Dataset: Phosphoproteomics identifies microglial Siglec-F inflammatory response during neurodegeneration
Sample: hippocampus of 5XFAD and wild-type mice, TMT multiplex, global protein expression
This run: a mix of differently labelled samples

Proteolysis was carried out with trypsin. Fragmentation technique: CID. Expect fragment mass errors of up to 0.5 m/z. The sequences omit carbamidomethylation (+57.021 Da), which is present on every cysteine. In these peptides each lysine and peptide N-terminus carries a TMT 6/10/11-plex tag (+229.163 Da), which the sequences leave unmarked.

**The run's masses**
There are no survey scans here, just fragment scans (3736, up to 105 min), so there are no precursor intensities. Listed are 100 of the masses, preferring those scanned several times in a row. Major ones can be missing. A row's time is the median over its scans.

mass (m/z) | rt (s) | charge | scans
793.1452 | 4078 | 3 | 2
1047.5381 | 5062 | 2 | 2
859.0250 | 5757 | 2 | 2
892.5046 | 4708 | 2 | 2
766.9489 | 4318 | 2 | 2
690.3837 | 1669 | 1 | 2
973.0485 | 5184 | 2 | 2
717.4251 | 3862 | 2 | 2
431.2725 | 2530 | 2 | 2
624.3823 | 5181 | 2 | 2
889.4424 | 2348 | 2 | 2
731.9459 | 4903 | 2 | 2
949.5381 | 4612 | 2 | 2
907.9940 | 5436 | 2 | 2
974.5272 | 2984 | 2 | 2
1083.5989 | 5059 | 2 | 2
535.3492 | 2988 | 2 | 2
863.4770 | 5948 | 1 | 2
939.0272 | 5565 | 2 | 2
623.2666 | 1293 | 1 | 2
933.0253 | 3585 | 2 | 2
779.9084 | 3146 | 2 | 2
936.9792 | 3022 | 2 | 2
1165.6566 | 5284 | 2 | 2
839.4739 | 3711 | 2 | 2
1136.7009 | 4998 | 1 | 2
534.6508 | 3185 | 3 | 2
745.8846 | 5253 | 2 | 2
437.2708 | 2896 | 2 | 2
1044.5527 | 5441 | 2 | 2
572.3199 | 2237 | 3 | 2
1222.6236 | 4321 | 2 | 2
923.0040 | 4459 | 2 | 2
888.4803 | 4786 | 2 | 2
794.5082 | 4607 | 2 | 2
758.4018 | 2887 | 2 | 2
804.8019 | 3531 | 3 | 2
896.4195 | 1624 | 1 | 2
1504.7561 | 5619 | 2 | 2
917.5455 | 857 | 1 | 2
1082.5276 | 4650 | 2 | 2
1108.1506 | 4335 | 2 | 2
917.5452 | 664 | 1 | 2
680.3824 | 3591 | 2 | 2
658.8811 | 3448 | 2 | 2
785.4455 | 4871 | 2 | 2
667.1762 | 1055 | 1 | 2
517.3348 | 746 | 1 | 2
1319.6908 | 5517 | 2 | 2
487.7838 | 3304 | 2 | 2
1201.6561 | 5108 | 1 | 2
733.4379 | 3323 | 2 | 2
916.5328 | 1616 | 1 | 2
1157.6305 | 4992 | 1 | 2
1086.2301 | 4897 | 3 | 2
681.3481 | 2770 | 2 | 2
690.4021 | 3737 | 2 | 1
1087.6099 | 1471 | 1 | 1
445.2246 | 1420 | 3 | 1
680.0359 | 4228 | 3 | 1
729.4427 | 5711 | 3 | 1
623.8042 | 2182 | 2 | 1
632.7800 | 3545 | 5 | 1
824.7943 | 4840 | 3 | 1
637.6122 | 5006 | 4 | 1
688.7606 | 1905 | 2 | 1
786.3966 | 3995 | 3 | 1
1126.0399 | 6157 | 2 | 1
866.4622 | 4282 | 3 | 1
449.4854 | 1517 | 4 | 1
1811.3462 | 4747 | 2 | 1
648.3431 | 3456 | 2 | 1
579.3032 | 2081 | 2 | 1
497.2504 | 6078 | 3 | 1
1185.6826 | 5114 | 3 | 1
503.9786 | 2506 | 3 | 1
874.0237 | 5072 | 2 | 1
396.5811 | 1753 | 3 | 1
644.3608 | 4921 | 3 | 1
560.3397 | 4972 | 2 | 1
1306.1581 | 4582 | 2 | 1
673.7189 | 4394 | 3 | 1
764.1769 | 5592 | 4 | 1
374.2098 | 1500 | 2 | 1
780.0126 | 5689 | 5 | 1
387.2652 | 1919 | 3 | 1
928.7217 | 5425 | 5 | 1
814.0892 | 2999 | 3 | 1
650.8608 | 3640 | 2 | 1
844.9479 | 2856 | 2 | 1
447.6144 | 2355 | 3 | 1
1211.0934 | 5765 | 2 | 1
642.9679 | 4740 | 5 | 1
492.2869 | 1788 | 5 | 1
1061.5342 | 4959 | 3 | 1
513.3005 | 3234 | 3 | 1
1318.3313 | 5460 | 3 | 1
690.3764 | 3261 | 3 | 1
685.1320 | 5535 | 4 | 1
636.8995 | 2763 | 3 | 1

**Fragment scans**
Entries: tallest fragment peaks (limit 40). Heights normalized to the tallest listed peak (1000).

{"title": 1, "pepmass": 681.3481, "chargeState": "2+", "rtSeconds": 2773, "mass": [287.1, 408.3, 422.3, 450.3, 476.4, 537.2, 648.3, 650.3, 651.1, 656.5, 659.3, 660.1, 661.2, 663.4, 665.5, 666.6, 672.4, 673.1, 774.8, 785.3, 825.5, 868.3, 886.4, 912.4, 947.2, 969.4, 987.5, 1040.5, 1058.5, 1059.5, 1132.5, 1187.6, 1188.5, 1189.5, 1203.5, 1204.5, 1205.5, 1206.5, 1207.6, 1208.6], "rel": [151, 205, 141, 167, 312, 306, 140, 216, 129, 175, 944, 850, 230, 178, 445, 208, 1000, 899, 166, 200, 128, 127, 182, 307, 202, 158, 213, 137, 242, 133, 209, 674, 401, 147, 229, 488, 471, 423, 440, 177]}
Peak assignments: 476.4: y4; 825.5: y7 +FTT; 912.4: y8 +S; 287.1: b1 +G; 450.3: b2 +Y; 537.2: b3 +S; 785.3: b5 +FT; 886.4: b6 +T; 987.5: b7 +T; 1058.5: b8 +A; 1187.6: b9 +E; 969.4: b7-H2O; 1040.5: b8-H2O; 422.3: a2; 672.4: p-H2O 2+; 1059.5: b8 13C; 1188.5: b9 13C
Best hit: GYSFTTTAER
Estimated probability: 99%
Competing matches: none found
Protein: Actin, cytoplasmic 2 (Actg1, P63260) (or a close relative)

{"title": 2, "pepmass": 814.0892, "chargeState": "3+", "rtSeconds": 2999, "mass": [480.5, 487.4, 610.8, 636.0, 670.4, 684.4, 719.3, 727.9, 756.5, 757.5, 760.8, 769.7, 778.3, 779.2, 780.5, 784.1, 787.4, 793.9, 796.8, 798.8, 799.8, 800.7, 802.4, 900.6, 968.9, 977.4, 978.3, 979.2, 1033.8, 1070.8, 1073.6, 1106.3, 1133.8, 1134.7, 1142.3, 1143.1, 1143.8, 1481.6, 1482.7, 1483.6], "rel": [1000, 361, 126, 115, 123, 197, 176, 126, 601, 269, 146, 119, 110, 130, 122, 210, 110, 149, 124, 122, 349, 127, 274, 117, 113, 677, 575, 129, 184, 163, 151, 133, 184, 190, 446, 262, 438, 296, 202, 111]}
Peak assignments: 756.5: y7; 1073.6: y10 +STE; 1481.6: y13 +TCF; 798.8: y14 2+ +D; 1070.8: y17 2+ +ADK; 487.4: b3 +AAD; 480.5: b5 2+ +KD; 684.4: b8 2+ +TCF; 727.9: b9 2+ +S; 778.3: b10 2+ +T; 1033.8: b15 2+; 1133.8: b17 2+ +VT; 769.7: b10-H2O 2+; 610.8: y11 2+ or b7 2+; 977.4: y15 2+ or b14 2+; 757.5: y7 13C; 1482.7: y13 13C
Best hit: AADKDTCFSTEGPNLVTR
Estimated probability: 99%
Competing matches: none found
Protein: Albumin (Alb, P07724)

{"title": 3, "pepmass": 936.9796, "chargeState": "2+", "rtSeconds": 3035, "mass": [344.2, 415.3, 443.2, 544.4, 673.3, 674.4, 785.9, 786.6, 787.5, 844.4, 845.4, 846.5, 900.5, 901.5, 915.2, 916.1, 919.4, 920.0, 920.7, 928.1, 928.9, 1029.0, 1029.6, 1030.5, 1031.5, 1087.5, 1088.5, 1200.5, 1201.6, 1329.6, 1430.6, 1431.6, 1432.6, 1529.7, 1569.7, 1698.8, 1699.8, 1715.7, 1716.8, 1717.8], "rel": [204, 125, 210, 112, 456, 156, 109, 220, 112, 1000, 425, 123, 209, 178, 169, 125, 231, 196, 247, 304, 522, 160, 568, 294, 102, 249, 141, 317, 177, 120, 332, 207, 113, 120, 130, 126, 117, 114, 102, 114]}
Peak assignments: 844.4: y7; 1087.5: y9 +NE; 1200.5: y10 +L; 1329.6: y11 +E; 1430.6: y12 +T; 1529.7: y13 +V; 344.2: b1 +N; 443.2: b2 +V; 673.3: b4 +TE; 786.6: b5 +L; 900.5: b6 +N; 1029.6: b7 +E; 1569.7: b12; 1698.8: b13 +E; 415.3: a2; 544.4: b3 or y9 2+; 928.1: p-H2O 2+; 928.9: p-NH3 2+; 674.4: b4 13C; 787.5: b5 13C; 845.4: y7 13C; 1030.5: b7 13C; 1088.5: y9 13C; 1201.6: y10 13C; 1431.6: y12 13C; 1699.8: b13 13C
Best hit: NVTELNEPLSNEER
Estimated probability: 99%
Competing matches: none found
Protein: 14-3-3 protein gamma (Ywhag, P61982)

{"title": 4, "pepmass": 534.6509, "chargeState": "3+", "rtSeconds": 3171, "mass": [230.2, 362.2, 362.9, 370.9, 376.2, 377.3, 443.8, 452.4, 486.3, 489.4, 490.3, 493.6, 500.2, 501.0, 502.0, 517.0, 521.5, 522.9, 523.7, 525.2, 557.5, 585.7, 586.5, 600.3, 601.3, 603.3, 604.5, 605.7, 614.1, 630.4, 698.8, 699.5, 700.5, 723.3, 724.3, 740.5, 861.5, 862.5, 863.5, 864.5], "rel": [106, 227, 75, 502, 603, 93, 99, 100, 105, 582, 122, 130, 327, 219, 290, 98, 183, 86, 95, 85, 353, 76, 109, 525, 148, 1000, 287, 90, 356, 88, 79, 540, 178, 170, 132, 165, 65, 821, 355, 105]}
Peak assignments: 376.2: y1 +K; 489.4: y2 +L; 603.3: y3 +N; 740.5: y4 +H; 370.9: y4 2+; 452.4: y5 2+ +Y; 502.0: y6 2+ +V; 630.4: y9 2+ +GAE; 600.3: b4; 699.5: b5 +V; 862.5: b6 +Y; 500.2: b7 2+ +H; 557.5: b8 2+ +N; 614.1: b9 2+ +L; 377.3: y1 13C; 490.3: y2 13C; 601.3: b4 13C; 604.5: y3 13C; 700.5: b5 13C; 863.5: b6 13C
Best hit: IGAEVYHNLK
Estimated probability: 99%
Competing matches: none found
Protein: Alpha-enolase (Eno1, P17182)

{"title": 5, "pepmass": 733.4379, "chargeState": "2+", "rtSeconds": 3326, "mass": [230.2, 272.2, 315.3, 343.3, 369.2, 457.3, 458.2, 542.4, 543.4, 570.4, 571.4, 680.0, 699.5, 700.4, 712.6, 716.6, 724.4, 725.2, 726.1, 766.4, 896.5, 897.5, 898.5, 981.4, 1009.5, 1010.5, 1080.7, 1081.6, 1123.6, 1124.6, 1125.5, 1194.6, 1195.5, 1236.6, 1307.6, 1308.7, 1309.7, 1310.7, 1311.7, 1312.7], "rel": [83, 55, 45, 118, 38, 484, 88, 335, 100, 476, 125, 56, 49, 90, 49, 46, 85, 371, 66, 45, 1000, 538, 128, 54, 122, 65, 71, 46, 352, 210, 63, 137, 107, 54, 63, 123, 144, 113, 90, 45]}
Peak assignments: 272.2: y2 +PR; 700.4: y6; 896.5: y8 +PV; 1009.5: y9 +I; 1123.6: y10 +N; 343.3: b1 +L; 457.3: b2 +N; 570.4: b3 +I; 766.4: b5 +PV; 981.4: b7 +SQ; 1080.7: b8 +V; 1194.6: b9 +N; 369.2: y3-NH3; 315.3: a1; 542.4: a3; 724.4: p-H2O 2+; 458.2: b2 13C; 571.4: b3 13C; 897.5: y8 13C; 1010.5: y9 13C; 1081.6: b8 13C; 1124.6: y10 13C; 1195.5: b9 13C
Best hit: LNIPVSQVNPR
Estimated probability: 99%
Competing matches: none found
Protein: Sodium/potassium-transporting ATPase subunit alpha-3 (Atp1a3, Q6PIC6) (or a close relative)

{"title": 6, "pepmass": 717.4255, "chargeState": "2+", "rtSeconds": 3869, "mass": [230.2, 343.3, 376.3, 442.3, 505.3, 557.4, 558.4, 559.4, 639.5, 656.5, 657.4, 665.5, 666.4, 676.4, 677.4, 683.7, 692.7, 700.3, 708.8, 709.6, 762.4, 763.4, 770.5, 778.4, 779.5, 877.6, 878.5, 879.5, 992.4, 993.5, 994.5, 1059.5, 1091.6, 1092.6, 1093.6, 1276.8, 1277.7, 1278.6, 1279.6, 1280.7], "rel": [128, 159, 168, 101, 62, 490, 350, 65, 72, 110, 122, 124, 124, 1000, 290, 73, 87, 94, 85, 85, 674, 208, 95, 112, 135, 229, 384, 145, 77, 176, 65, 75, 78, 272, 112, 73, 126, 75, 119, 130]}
Peak assignments: 376.3: y1 +K; 505.3: y2 +E; 665.5: y3 +C; 778.4: y4 +I; 877.6: y5 +V; 992.4: y6 +D; 1091.6: y7 +V; 343.3: b1 +L; 442.3: b2 +V; 557.4: b3 +D; 656.5: b4 +V; 639.5: b4-NH3
Best hit: LVDVICEK
Estimated probability: 99%
Competing matches: none found
Protein: Ras-related protein Rab-3A (Rab3a, P63011)

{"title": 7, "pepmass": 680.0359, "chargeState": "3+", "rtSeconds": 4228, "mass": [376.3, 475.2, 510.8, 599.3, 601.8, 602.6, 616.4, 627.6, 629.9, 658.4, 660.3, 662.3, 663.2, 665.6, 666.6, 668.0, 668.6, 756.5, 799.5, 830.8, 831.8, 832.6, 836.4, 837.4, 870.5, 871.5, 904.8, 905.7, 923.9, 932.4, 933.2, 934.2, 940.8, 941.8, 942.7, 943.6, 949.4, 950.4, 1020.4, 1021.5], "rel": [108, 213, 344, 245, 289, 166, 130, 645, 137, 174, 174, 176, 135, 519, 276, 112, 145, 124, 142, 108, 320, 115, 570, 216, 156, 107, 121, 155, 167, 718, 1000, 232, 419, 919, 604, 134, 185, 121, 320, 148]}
Peak assignments: 616.4: y5; 601.8: y11 2+; 831.8: y15 2+; 836.4: b5; 949.4: b6 +I; 1020.4: b7 +A; 662.3: b10 2+ +MAT; 932.4: b15 2+; 599.3: y5-NH3; 837.4: b5 13C; 950.4: b6 13C; 1021.5: b7 13C
Best hit: FSNEEIAMATVTALRR
Estimated probability: 90%
Competing matches: none found
Protein: Fructose-bisphosphate aldolase A (Aldoa, P05064)

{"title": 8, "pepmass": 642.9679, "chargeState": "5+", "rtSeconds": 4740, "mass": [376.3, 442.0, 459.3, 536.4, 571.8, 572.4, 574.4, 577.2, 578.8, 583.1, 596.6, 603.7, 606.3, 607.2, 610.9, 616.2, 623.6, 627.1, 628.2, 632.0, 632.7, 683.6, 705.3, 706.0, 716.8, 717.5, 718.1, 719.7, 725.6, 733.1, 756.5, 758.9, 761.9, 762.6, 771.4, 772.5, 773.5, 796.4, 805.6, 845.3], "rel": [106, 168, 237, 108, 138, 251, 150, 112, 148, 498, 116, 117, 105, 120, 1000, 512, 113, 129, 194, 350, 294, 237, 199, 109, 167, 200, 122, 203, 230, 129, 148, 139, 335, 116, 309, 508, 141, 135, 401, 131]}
Peak assignments: 459.3: y4; 572.4: y5 +L; 772.5: y7 +SL; 627.1: y11 2+; 683.6: y12 2+ +I; 733.1: y13 2+ +V; 845.3: y15 2+ +SH; 596.6: b6 2+; 632.0: b7 2+ +A; 761.9: b9 2+ +FL; 805.6: b10 2+ +S; 616.2: b12 3+ +HV; 771.4: b16 3+
Best hit: ITKFENAFLSHVISQHQSLLGNIR
Estimated probability: 99%
Competing matches: none found
Protein: ATP synthase F(1) complex subunit alpha, mitochondrial (Atp5f1a, Q03265)

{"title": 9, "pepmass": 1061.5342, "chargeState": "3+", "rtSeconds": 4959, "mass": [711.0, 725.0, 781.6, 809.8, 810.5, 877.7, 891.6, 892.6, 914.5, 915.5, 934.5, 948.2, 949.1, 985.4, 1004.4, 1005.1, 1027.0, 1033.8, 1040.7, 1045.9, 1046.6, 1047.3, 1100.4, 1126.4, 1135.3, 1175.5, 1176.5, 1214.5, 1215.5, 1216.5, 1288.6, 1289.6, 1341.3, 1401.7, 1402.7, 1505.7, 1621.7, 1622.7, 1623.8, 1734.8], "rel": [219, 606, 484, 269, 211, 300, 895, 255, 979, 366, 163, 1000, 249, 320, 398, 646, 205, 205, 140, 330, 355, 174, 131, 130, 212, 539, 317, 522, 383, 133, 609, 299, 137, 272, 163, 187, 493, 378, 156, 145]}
Peak assignments: 914.5: y9; 1175.5: y11 +TC; 1288.6: y12 +L; 1401.7: y13 +I; 1621.7: y15 +GY; 1734.8: y16 +L; 985.4: y18 2+ +PH; 1100.4: b6; 1214.5: b7 +N; 725.0: b9 2+ +PH; 781.6: b10 2+ +L; 809.8: b11 2+ +G; 891.6: b12 2+ +Y; 948.2: b13 2+ +I; 1004.4: b14 2+ +L; 1045.9: b15-H2O 2+; 1135.3: y20 2+ or b16 2+; 915.5: y9 13C; 1176.5: y11 13C; 1215.5: b7 13C; 1289.6: y12 13C; 1402.7: y13 13C; 1622.7: y15 13C
Best hit: NYEFMWNPHLGYILTCPSNLGTGLR
Estimated probability: 90%
Competing matches: none found
Protein: Creatine kinase B-type (Ckb, Q04447)

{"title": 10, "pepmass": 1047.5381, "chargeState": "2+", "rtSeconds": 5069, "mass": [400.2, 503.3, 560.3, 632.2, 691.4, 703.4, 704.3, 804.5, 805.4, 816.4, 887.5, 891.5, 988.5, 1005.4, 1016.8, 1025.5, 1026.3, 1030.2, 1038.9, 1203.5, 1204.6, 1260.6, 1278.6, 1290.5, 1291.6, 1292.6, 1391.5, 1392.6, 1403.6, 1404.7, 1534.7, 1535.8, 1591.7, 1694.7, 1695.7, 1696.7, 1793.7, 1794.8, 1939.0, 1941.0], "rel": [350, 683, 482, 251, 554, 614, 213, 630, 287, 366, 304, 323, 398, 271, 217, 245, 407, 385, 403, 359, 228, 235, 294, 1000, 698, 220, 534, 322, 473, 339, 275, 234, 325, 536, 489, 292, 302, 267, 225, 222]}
Peak assignments: 503.3: y4; 632.2: y5 +E; 703.4: y6 +A; 816.4: y7 +I; 887.5: y8 +A; 988.5: y9 +T; 1203.5: y11 +NT; 1290.5: y12 +S; 1403.6: y13 +L; 1534.7: y14 +M; 1694.7: y15 +C; 1793.7: y16 +V; 400.2: b2 +AV; 560.3: b3 +C; 691.4: b4 +M; 804.5: b5 +L; 891.5: b6 +S; 1005.4: b7 +N; 1278.6: b10 +TTA; 1591.7: b13 +IAE; 1260.6: b10-H2O; 1038.9: p-H2O 2+; 704.3: y6 13C; 805.4: b5 13C; 1204.6: y11 13C; 1291.6: y12 13C; 1404.7: y13 13C; 1535.8: y14 13C; 1695.7: y15 13C; 1794.8: y16 13C
Best hit: AVCMLSNTTAIAEAWAR
Estimated probability: 99%
Competing matches: none found
Protein: Tubulin alpha-1A chain (Tuba1a, P68369) (or a close relative)

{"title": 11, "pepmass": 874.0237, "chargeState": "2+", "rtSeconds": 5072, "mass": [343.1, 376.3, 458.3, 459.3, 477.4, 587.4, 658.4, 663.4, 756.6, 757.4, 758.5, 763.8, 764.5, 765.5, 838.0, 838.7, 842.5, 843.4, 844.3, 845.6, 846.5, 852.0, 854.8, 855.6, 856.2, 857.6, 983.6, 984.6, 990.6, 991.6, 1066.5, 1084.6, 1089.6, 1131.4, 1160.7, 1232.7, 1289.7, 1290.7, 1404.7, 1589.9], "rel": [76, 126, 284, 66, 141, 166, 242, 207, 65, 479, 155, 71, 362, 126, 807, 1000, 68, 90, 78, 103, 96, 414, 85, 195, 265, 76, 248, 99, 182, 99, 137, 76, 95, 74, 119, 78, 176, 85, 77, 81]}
Peak assignments: 376.3: y1 +K; 477.4: y2 +T; 663.4: y3 +W; 764.5: y4 +T; 990.6: y6 +LI; 1089.6: y7 +V; 1160.7: y8 +A; 1289.7: y9 +E; 1404.7: y10 +D; 343.1: b1 +I; 458.3: b2 +D; 587.4: b3 +E; 658.4: b4 +A; 757.4: b5 +V; 983.6: b7 +LI; 1084.6: b8 +T; 842.5: a6; 758.5: b5 13C; 765.5: y4 13C; 984.6: b7 13C; 991.6: y6 13C; 1290.7: y9 13C
Best hit: IDEAVLITWTK
Estimated probability: 99%
Competing matches: none found
Protein: Hexokinase-1 (Hk1, P17710)

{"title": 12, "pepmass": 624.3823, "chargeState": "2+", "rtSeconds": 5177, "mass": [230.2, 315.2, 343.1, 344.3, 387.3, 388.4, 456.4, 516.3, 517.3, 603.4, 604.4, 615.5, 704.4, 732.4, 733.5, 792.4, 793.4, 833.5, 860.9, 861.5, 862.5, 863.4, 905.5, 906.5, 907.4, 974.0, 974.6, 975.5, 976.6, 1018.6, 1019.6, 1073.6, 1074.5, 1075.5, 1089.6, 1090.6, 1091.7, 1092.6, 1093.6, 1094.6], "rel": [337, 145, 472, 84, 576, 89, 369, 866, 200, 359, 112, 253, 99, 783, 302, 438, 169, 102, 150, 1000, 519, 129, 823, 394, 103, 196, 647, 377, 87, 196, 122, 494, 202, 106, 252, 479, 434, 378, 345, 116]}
Peak assignments: 387.3: y3 +LVR; 516.3: y4 +E; 792.4: y6 +FE; 905.5: y7 +L; 456.4: b2 +LL; 603.4: b3 +F; 732.4: b4 +E; 861.5: b5 +E; 974.6: b6 +L; 1073.6: b7 +V; 315.2: a1; 704.4: a4; 833.5: a5; 615.5: p-H2O 2+; 388.4: y3 13C; 517.3: y4 13C; 604.4: b3 13C; 733.5: b4 13C; 793.4: y6 13C; 862.5: b5 13C; 906.5: y7 13C; 975.5: b6 13C; 1074.5: b7 13C
Best hit: LLFEELVR
Estimated probability: 99%
Competing matches: none found
Protein: a variant or close relative of Pyruvate kinase PKM (Pkm, P52480)

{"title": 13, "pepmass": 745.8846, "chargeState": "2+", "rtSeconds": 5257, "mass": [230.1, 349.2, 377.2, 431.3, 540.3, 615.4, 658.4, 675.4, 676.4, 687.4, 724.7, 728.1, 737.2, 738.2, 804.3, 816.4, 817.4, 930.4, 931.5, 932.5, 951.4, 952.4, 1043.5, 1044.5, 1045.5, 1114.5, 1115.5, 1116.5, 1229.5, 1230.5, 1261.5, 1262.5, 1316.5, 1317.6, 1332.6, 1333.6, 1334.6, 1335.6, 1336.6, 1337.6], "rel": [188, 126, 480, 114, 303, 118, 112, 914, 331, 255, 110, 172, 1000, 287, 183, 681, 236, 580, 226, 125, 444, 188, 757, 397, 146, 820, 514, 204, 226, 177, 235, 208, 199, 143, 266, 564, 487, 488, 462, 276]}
Peak assignments: 675.4: y5; 804.3: y6 +E; 951.4: y7 +F; 1114.5: y8 +Y; 377.2: b1 +F; 540.3: b2 +Y; 687.4: b3 +F; 816.4: b4 +E; 930.4: b5 +N; 1043.5: b6 +L; 1229.5: b7 +W; 1316.5: b8 +S; 431.3: y3-NH3; 658.4: y5-NH3; 349.2: a1; 737.2: p-H2O 2+; 676.4: y5 13C; 817.4: b4 13C; 931.5: b5 13C; 952.4: y7 13C; 1044.5: b6 13C; 1115.5: y8 13C; 1230.5: b7 13C; 1317.6: b8 13C
Best hit: FYFENLWSR
Estimated probability: 99%
Competing matches: none found
Protein: Calcium/calmodulin-dependent protein kinase type II subunit alpha (Camk2a, P11798)

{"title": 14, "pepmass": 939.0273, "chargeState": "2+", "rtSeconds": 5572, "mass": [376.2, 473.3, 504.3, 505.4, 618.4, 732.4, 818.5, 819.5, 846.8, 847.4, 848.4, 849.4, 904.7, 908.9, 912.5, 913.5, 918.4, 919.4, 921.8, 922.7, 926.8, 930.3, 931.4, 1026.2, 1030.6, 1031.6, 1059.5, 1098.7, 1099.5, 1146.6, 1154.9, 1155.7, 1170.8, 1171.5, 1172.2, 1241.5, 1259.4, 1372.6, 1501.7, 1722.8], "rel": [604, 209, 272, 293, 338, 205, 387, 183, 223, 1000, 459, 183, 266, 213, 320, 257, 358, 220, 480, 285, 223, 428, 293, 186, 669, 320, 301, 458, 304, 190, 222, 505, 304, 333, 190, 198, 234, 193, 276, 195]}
Peak assignments: 376.2: y1 +K; 505.4: y2 +E; 818.5: y5 +SLL; 1030.6: y7 +VL; 732.4: b4; 847.4: b5 +D; 1059.5: b7 +VL; 1146.6: b8 +S; 1372.6: b10 +LL; 1501.7: b11 +E; 1241.5: b9-H2O; 618.4: y3 or b3; 1259.4: b9 or y9; 930.3: p-H2O 2+; 819.5: y5 13C; 848.4: b5 13C; 1031.6: y7 13C
Best hit: DICNDVLSLLEK
Estimated probability: 99%
Competing matches: none found
Protein: 14-3-3 protein zeta/delta (Ywhaz, P63101)

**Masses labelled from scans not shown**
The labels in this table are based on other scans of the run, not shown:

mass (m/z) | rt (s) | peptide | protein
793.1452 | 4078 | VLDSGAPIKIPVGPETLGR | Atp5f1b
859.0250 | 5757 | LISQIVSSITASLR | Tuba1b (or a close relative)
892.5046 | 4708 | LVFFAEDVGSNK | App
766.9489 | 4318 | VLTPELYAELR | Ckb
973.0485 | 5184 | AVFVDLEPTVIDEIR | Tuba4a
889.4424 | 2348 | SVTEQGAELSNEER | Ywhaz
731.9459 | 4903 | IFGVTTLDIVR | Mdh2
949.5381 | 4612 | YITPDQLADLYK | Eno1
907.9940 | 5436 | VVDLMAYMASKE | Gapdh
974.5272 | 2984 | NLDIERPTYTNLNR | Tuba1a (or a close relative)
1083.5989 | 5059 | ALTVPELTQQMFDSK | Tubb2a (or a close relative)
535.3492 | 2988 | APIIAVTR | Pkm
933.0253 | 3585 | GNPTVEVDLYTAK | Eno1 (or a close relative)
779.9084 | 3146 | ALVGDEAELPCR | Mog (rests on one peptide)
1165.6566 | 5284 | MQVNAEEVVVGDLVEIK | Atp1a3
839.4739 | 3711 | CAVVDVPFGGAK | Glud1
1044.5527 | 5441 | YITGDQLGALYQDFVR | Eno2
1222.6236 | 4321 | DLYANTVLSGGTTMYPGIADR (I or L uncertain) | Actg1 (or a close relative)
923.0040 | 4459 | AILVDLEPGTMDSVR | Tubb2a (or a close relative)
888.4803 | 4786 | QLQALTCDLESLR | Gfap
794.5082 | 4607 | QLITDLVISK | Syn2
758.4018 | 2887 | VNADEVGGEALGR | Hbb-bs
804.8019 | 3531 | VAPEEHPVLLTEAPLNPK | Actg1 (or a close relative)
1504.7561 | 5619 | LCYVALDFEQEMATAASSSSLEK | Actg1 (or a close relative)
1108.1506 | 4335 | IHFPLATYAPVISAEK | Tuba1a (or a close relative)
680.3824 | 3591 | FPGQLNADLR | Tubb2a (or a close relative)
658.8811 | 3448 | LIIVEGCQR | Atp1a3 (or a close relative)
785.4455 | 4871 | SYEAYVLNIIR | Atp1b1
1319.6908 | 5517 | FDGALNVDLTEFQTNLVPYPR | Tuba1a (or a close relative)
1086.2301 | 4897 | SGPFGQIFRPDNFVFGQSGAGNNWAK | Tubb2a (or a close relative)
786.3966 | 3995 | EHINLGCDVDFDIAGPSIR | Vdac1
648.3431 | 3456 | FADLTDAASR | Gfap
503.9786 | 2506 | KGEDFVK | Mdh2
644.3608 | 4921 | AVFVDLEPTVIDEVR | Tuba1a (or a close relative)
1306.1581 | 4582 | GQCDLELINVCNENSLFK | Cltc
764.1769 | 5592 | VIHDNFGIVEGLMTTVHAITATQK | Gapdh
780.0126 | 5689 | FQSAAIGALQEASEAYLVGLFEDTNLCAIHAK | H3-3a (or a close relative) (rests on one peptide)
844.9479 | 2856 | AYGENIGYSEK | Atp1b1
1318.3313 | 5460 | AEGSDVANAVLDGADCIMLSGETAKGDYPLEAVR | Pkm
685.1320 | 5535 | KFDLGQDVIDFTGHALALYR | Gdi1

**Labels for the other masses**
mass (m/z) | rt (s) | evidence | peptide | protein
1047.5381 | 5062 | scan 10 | AVCMLSNTTAIAEAWAR | Tuba1a (or a close relative)
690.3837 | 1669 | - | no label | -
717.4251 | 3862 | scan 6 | LVDVICEK | Rab3a
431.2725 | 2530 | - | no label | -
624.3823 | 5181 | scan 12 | LLFEELVR | a variant or close relative of Pkm
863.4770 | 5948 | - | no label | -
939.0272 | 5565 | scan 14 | DICNDVLSLLEK | Ywhaz
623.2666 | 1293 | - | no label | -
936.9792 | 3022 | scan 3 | NVTELNEPLSNEER | Ywhag
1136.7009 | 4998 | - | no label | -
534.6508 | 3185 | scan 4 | IGAEVYHNLK | Eno1
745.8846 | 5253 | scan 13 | FYFENLWSR | Camk2a
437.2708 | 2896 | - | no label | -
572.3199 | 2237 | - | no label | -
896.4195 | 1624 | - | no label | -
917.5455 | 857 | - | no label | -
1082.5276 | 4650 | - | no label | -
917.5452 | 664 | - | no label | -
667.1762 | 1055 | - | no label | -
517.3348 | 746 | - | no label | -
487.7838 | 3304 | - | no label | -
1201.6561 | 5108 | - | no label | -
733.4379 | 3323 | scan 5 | LNIPVSQVNPR | Atp1a3 (or a close relative)
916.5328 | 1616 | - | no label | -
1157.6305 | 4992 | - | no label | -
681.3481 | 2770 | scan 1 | GYSFTTTAER | Actg1 (or a close relative)
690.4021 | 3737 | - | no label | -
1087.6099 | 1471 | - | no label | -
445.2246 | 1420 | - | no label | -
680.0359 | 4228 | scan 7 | FSNEEIAMATVTALRR | Aldoa
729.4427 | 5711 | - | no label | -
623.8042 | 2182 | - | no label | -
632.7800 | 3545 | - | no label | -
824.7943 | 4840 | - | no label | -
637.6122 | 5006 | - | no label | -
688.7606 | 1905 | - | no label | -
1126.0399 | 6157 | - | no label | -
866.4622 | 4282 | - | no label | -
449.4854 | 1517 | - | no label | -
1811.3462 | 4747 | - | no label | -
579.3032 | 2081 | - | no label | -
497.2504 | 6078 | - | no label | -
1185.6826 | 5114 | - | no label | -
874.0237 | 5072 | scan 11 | IDEAVLITWTK | Hk1
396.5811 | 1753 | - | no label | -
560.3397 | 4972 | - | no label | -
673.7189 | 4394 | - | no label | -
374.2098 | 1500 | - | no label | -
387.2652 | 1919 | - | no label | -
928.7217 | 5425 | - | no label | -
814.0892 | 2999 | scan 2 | AADKDTCFSTEGPNLVTR | Alb
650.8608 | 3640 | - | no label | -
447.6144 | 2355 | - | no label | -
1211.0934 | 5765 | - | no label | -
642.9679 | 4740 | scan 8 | ITKFENAFLSHVISQHQSLLGNIR | Atp5f1a
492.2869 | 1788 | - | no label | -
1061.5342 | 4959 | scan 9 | NYEFMWNPHLGYILTCPSNLGTGLR | Ckb
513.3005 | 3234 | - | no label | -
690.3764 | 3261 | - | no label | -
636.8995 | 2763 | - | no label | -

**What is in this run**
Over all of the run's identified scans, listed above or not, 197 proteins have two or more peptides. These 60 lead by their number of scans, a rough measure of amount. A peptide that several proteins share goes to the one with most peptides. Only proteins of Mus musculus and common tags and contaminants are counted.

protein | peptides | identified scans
Tubulin beta-2A chain (Tubb2a, Q7TMM9) | 25 | 53
Tubulin alpha-1A chain (Tuba1a, P68369) (or a close relative) | 21 | 46
Actin, cytoplasmic 2 (Actg1, P63260) | 22 | 45
Sodium/potassium-transporting ATPase subunit alpha-3 (Atp1a3, Q6PIC6) | 29 | 43
ATP synthase F(1) complex catalytic subunit beta, mitochondrial (Atp5f1b, P56480) | 20 | 28
Spectrin alpha chain, non-erythrocytic 1 (Sptan1, P16546) | 26 | 26
Clathrin heavy chain 1 (Cltc, Q68FD5) | 23 | 26
Dihydropyrimidinase-related protein 2 (Dpysl2, O08553) | 19 | 25
Pyruvate kinase PKM (Pkm, P52480) | 19 | 24
Alpha-enolase (Eno1, P17182) | 18 | 24
ATP synthase F(1) complex subunit alpha, mitochondrial (Atp5f1a, Q03265) | 19 | 23
Glyceraldehyde-3-phosphate dehydrogenase (Gapdh, P16858) | 16 | 22
Fructose-bisphosphate aldolase A (Aldoa, P05064) | 18 | 20
Glial fibrillary acidic protein (Gfap, P03995) | 17 | 19
Calcium/calmodulin-dependent protein kinase type II subunit alpha (Camk2a, P11798) | 11 | 19
Heat shock cognate 71 kDa protein (Hspa8, P63017) | 17 | 18
Malate dehydrogenase, mitochondrial (Mdh2, P08249) | 15 | 18
Creatine kinase B-type (Ckb, Q04447) | 14 | 18
Vesicle-fusing ATPase (Nsf, P46460) | 16 | 16
Dynamin-1 (Dnm1, P39053) | 15 | 16
Hexokinase-1 (Hk1, P17710) | 15 | 16
Gamma-enolase (Eno2, P17183) | 9 | 15
14-3-3 protein zeta/delta (Ywhaz, P63101) | 9 | 15
Synaptotagmin-1 (Syt1, P46096) | 12 | 12
2',3'-cyclic-nucleotide 3'-phosphodiesterase (Cnp, P16330) | 11 | 12
V-type proton ATPase subunit B, brain isoform (Atp6v1b2, P62814) | 11 | 12
Aconitate hydratase, mitochondrial (Aco2, Q99KI0) | 11 | 12
Synapsin-1 (Syn1, O88935) | 10 | 12
Triosephosphate isomerase (Tpi1, P17751) | 10 | 12
Sodium/potassium-transporting ATPase subunit beta-1 (Atp1b1, P14094) | 8 | 12
Heat shock protein HSP 90-beta (Hsp90ab1, P11499) | 11 | 11
Non-selective voltage-gated ion channel VDAC1 (Vdac1, Q60932) | 10 | 11
Guanine nucleotide-binding protein G(I)/G(S)/G(T) subunit beta-1 (Gnb1, P62874) | 8 | 11
Fructose-bisphosphate aldolase C (Aldoc, P05063) | 8 | 11
Spectrin beta chain, non-erythrocytic 1 (Sptbn1, Q62261) | 10 | 10
Guanine nucleotide-binding protein G(o) subunit alpha (Gnao1, P18872) | 10 | 10
ADP/ATP translocase 1 (Slc25a4, P48962) | 8 | 10
Excitatory amino acid transporter 2 (Slc1a2, P43006) | 7 | 10
Malate dehydrogenase, cytoplasmic (Mdh1, P14152) | 8 | 9
Myelin basic protein (Mbp, P04370) | 4 | 9
14-3-3 protein eta (Ywhah, P68510) | 8 | 8
Aspartate aminotransferase, cytoplasmic (Got1, P05201) | 8 | 8
Phosphoglycerate kinase 1 (Pgk1, P09411) | 8 | 8
L-lactate dehydrogenase B chain (Ldhb, P16125) | 8 | 8
Neurochondrin (Ncdn, Q9Z0E0) | 7 | 8
Rab GDP dissociation inhibitor alpha (Gdi1, P50396) | 7 | 8
Ubiquitin-like modifier-activating enzyme 1 (Uba1, Q02053) | 7 | 8
Glutamine synthetase (Glul, P15105) | 6 | 8
Beta-globin (Hbb-bs, A8DUK4) | 6 | 8
Calmodulin-1 (Calm1, P0DP26) | 5 | 8
Tubulin beta-3 chain (Tubb3, Q9ERD7) | 5 | 8
Synapsin-2 (Syn2, Q64332) | 5 | 8
Syntaxin-binding protein 1 (Stxbp1, O08599) | 7 | 7
Neurofilament light polypeptide (Nefl, P08551) | 7 | 7
Non-selective voltage-gated ion channel VDAC2 (Vdac2, Q60930) | 7 | 7
AP-2 complex subunit beta (Ap2b1, Q9DBG3) | 7 | 7
V-type proton ATPase catalytic subunit A (Atp6v1a, P50516) | 7 | 7
14-3-3 protein gamma (Ywhag, P61982) | 6 | 7
Glutamate dehydrogenase 1, mitochondrial (Glud1, P26443) | 6 | 7
Synaptosomal-associated protein 25 (Snap25, P60879) | 5 | 7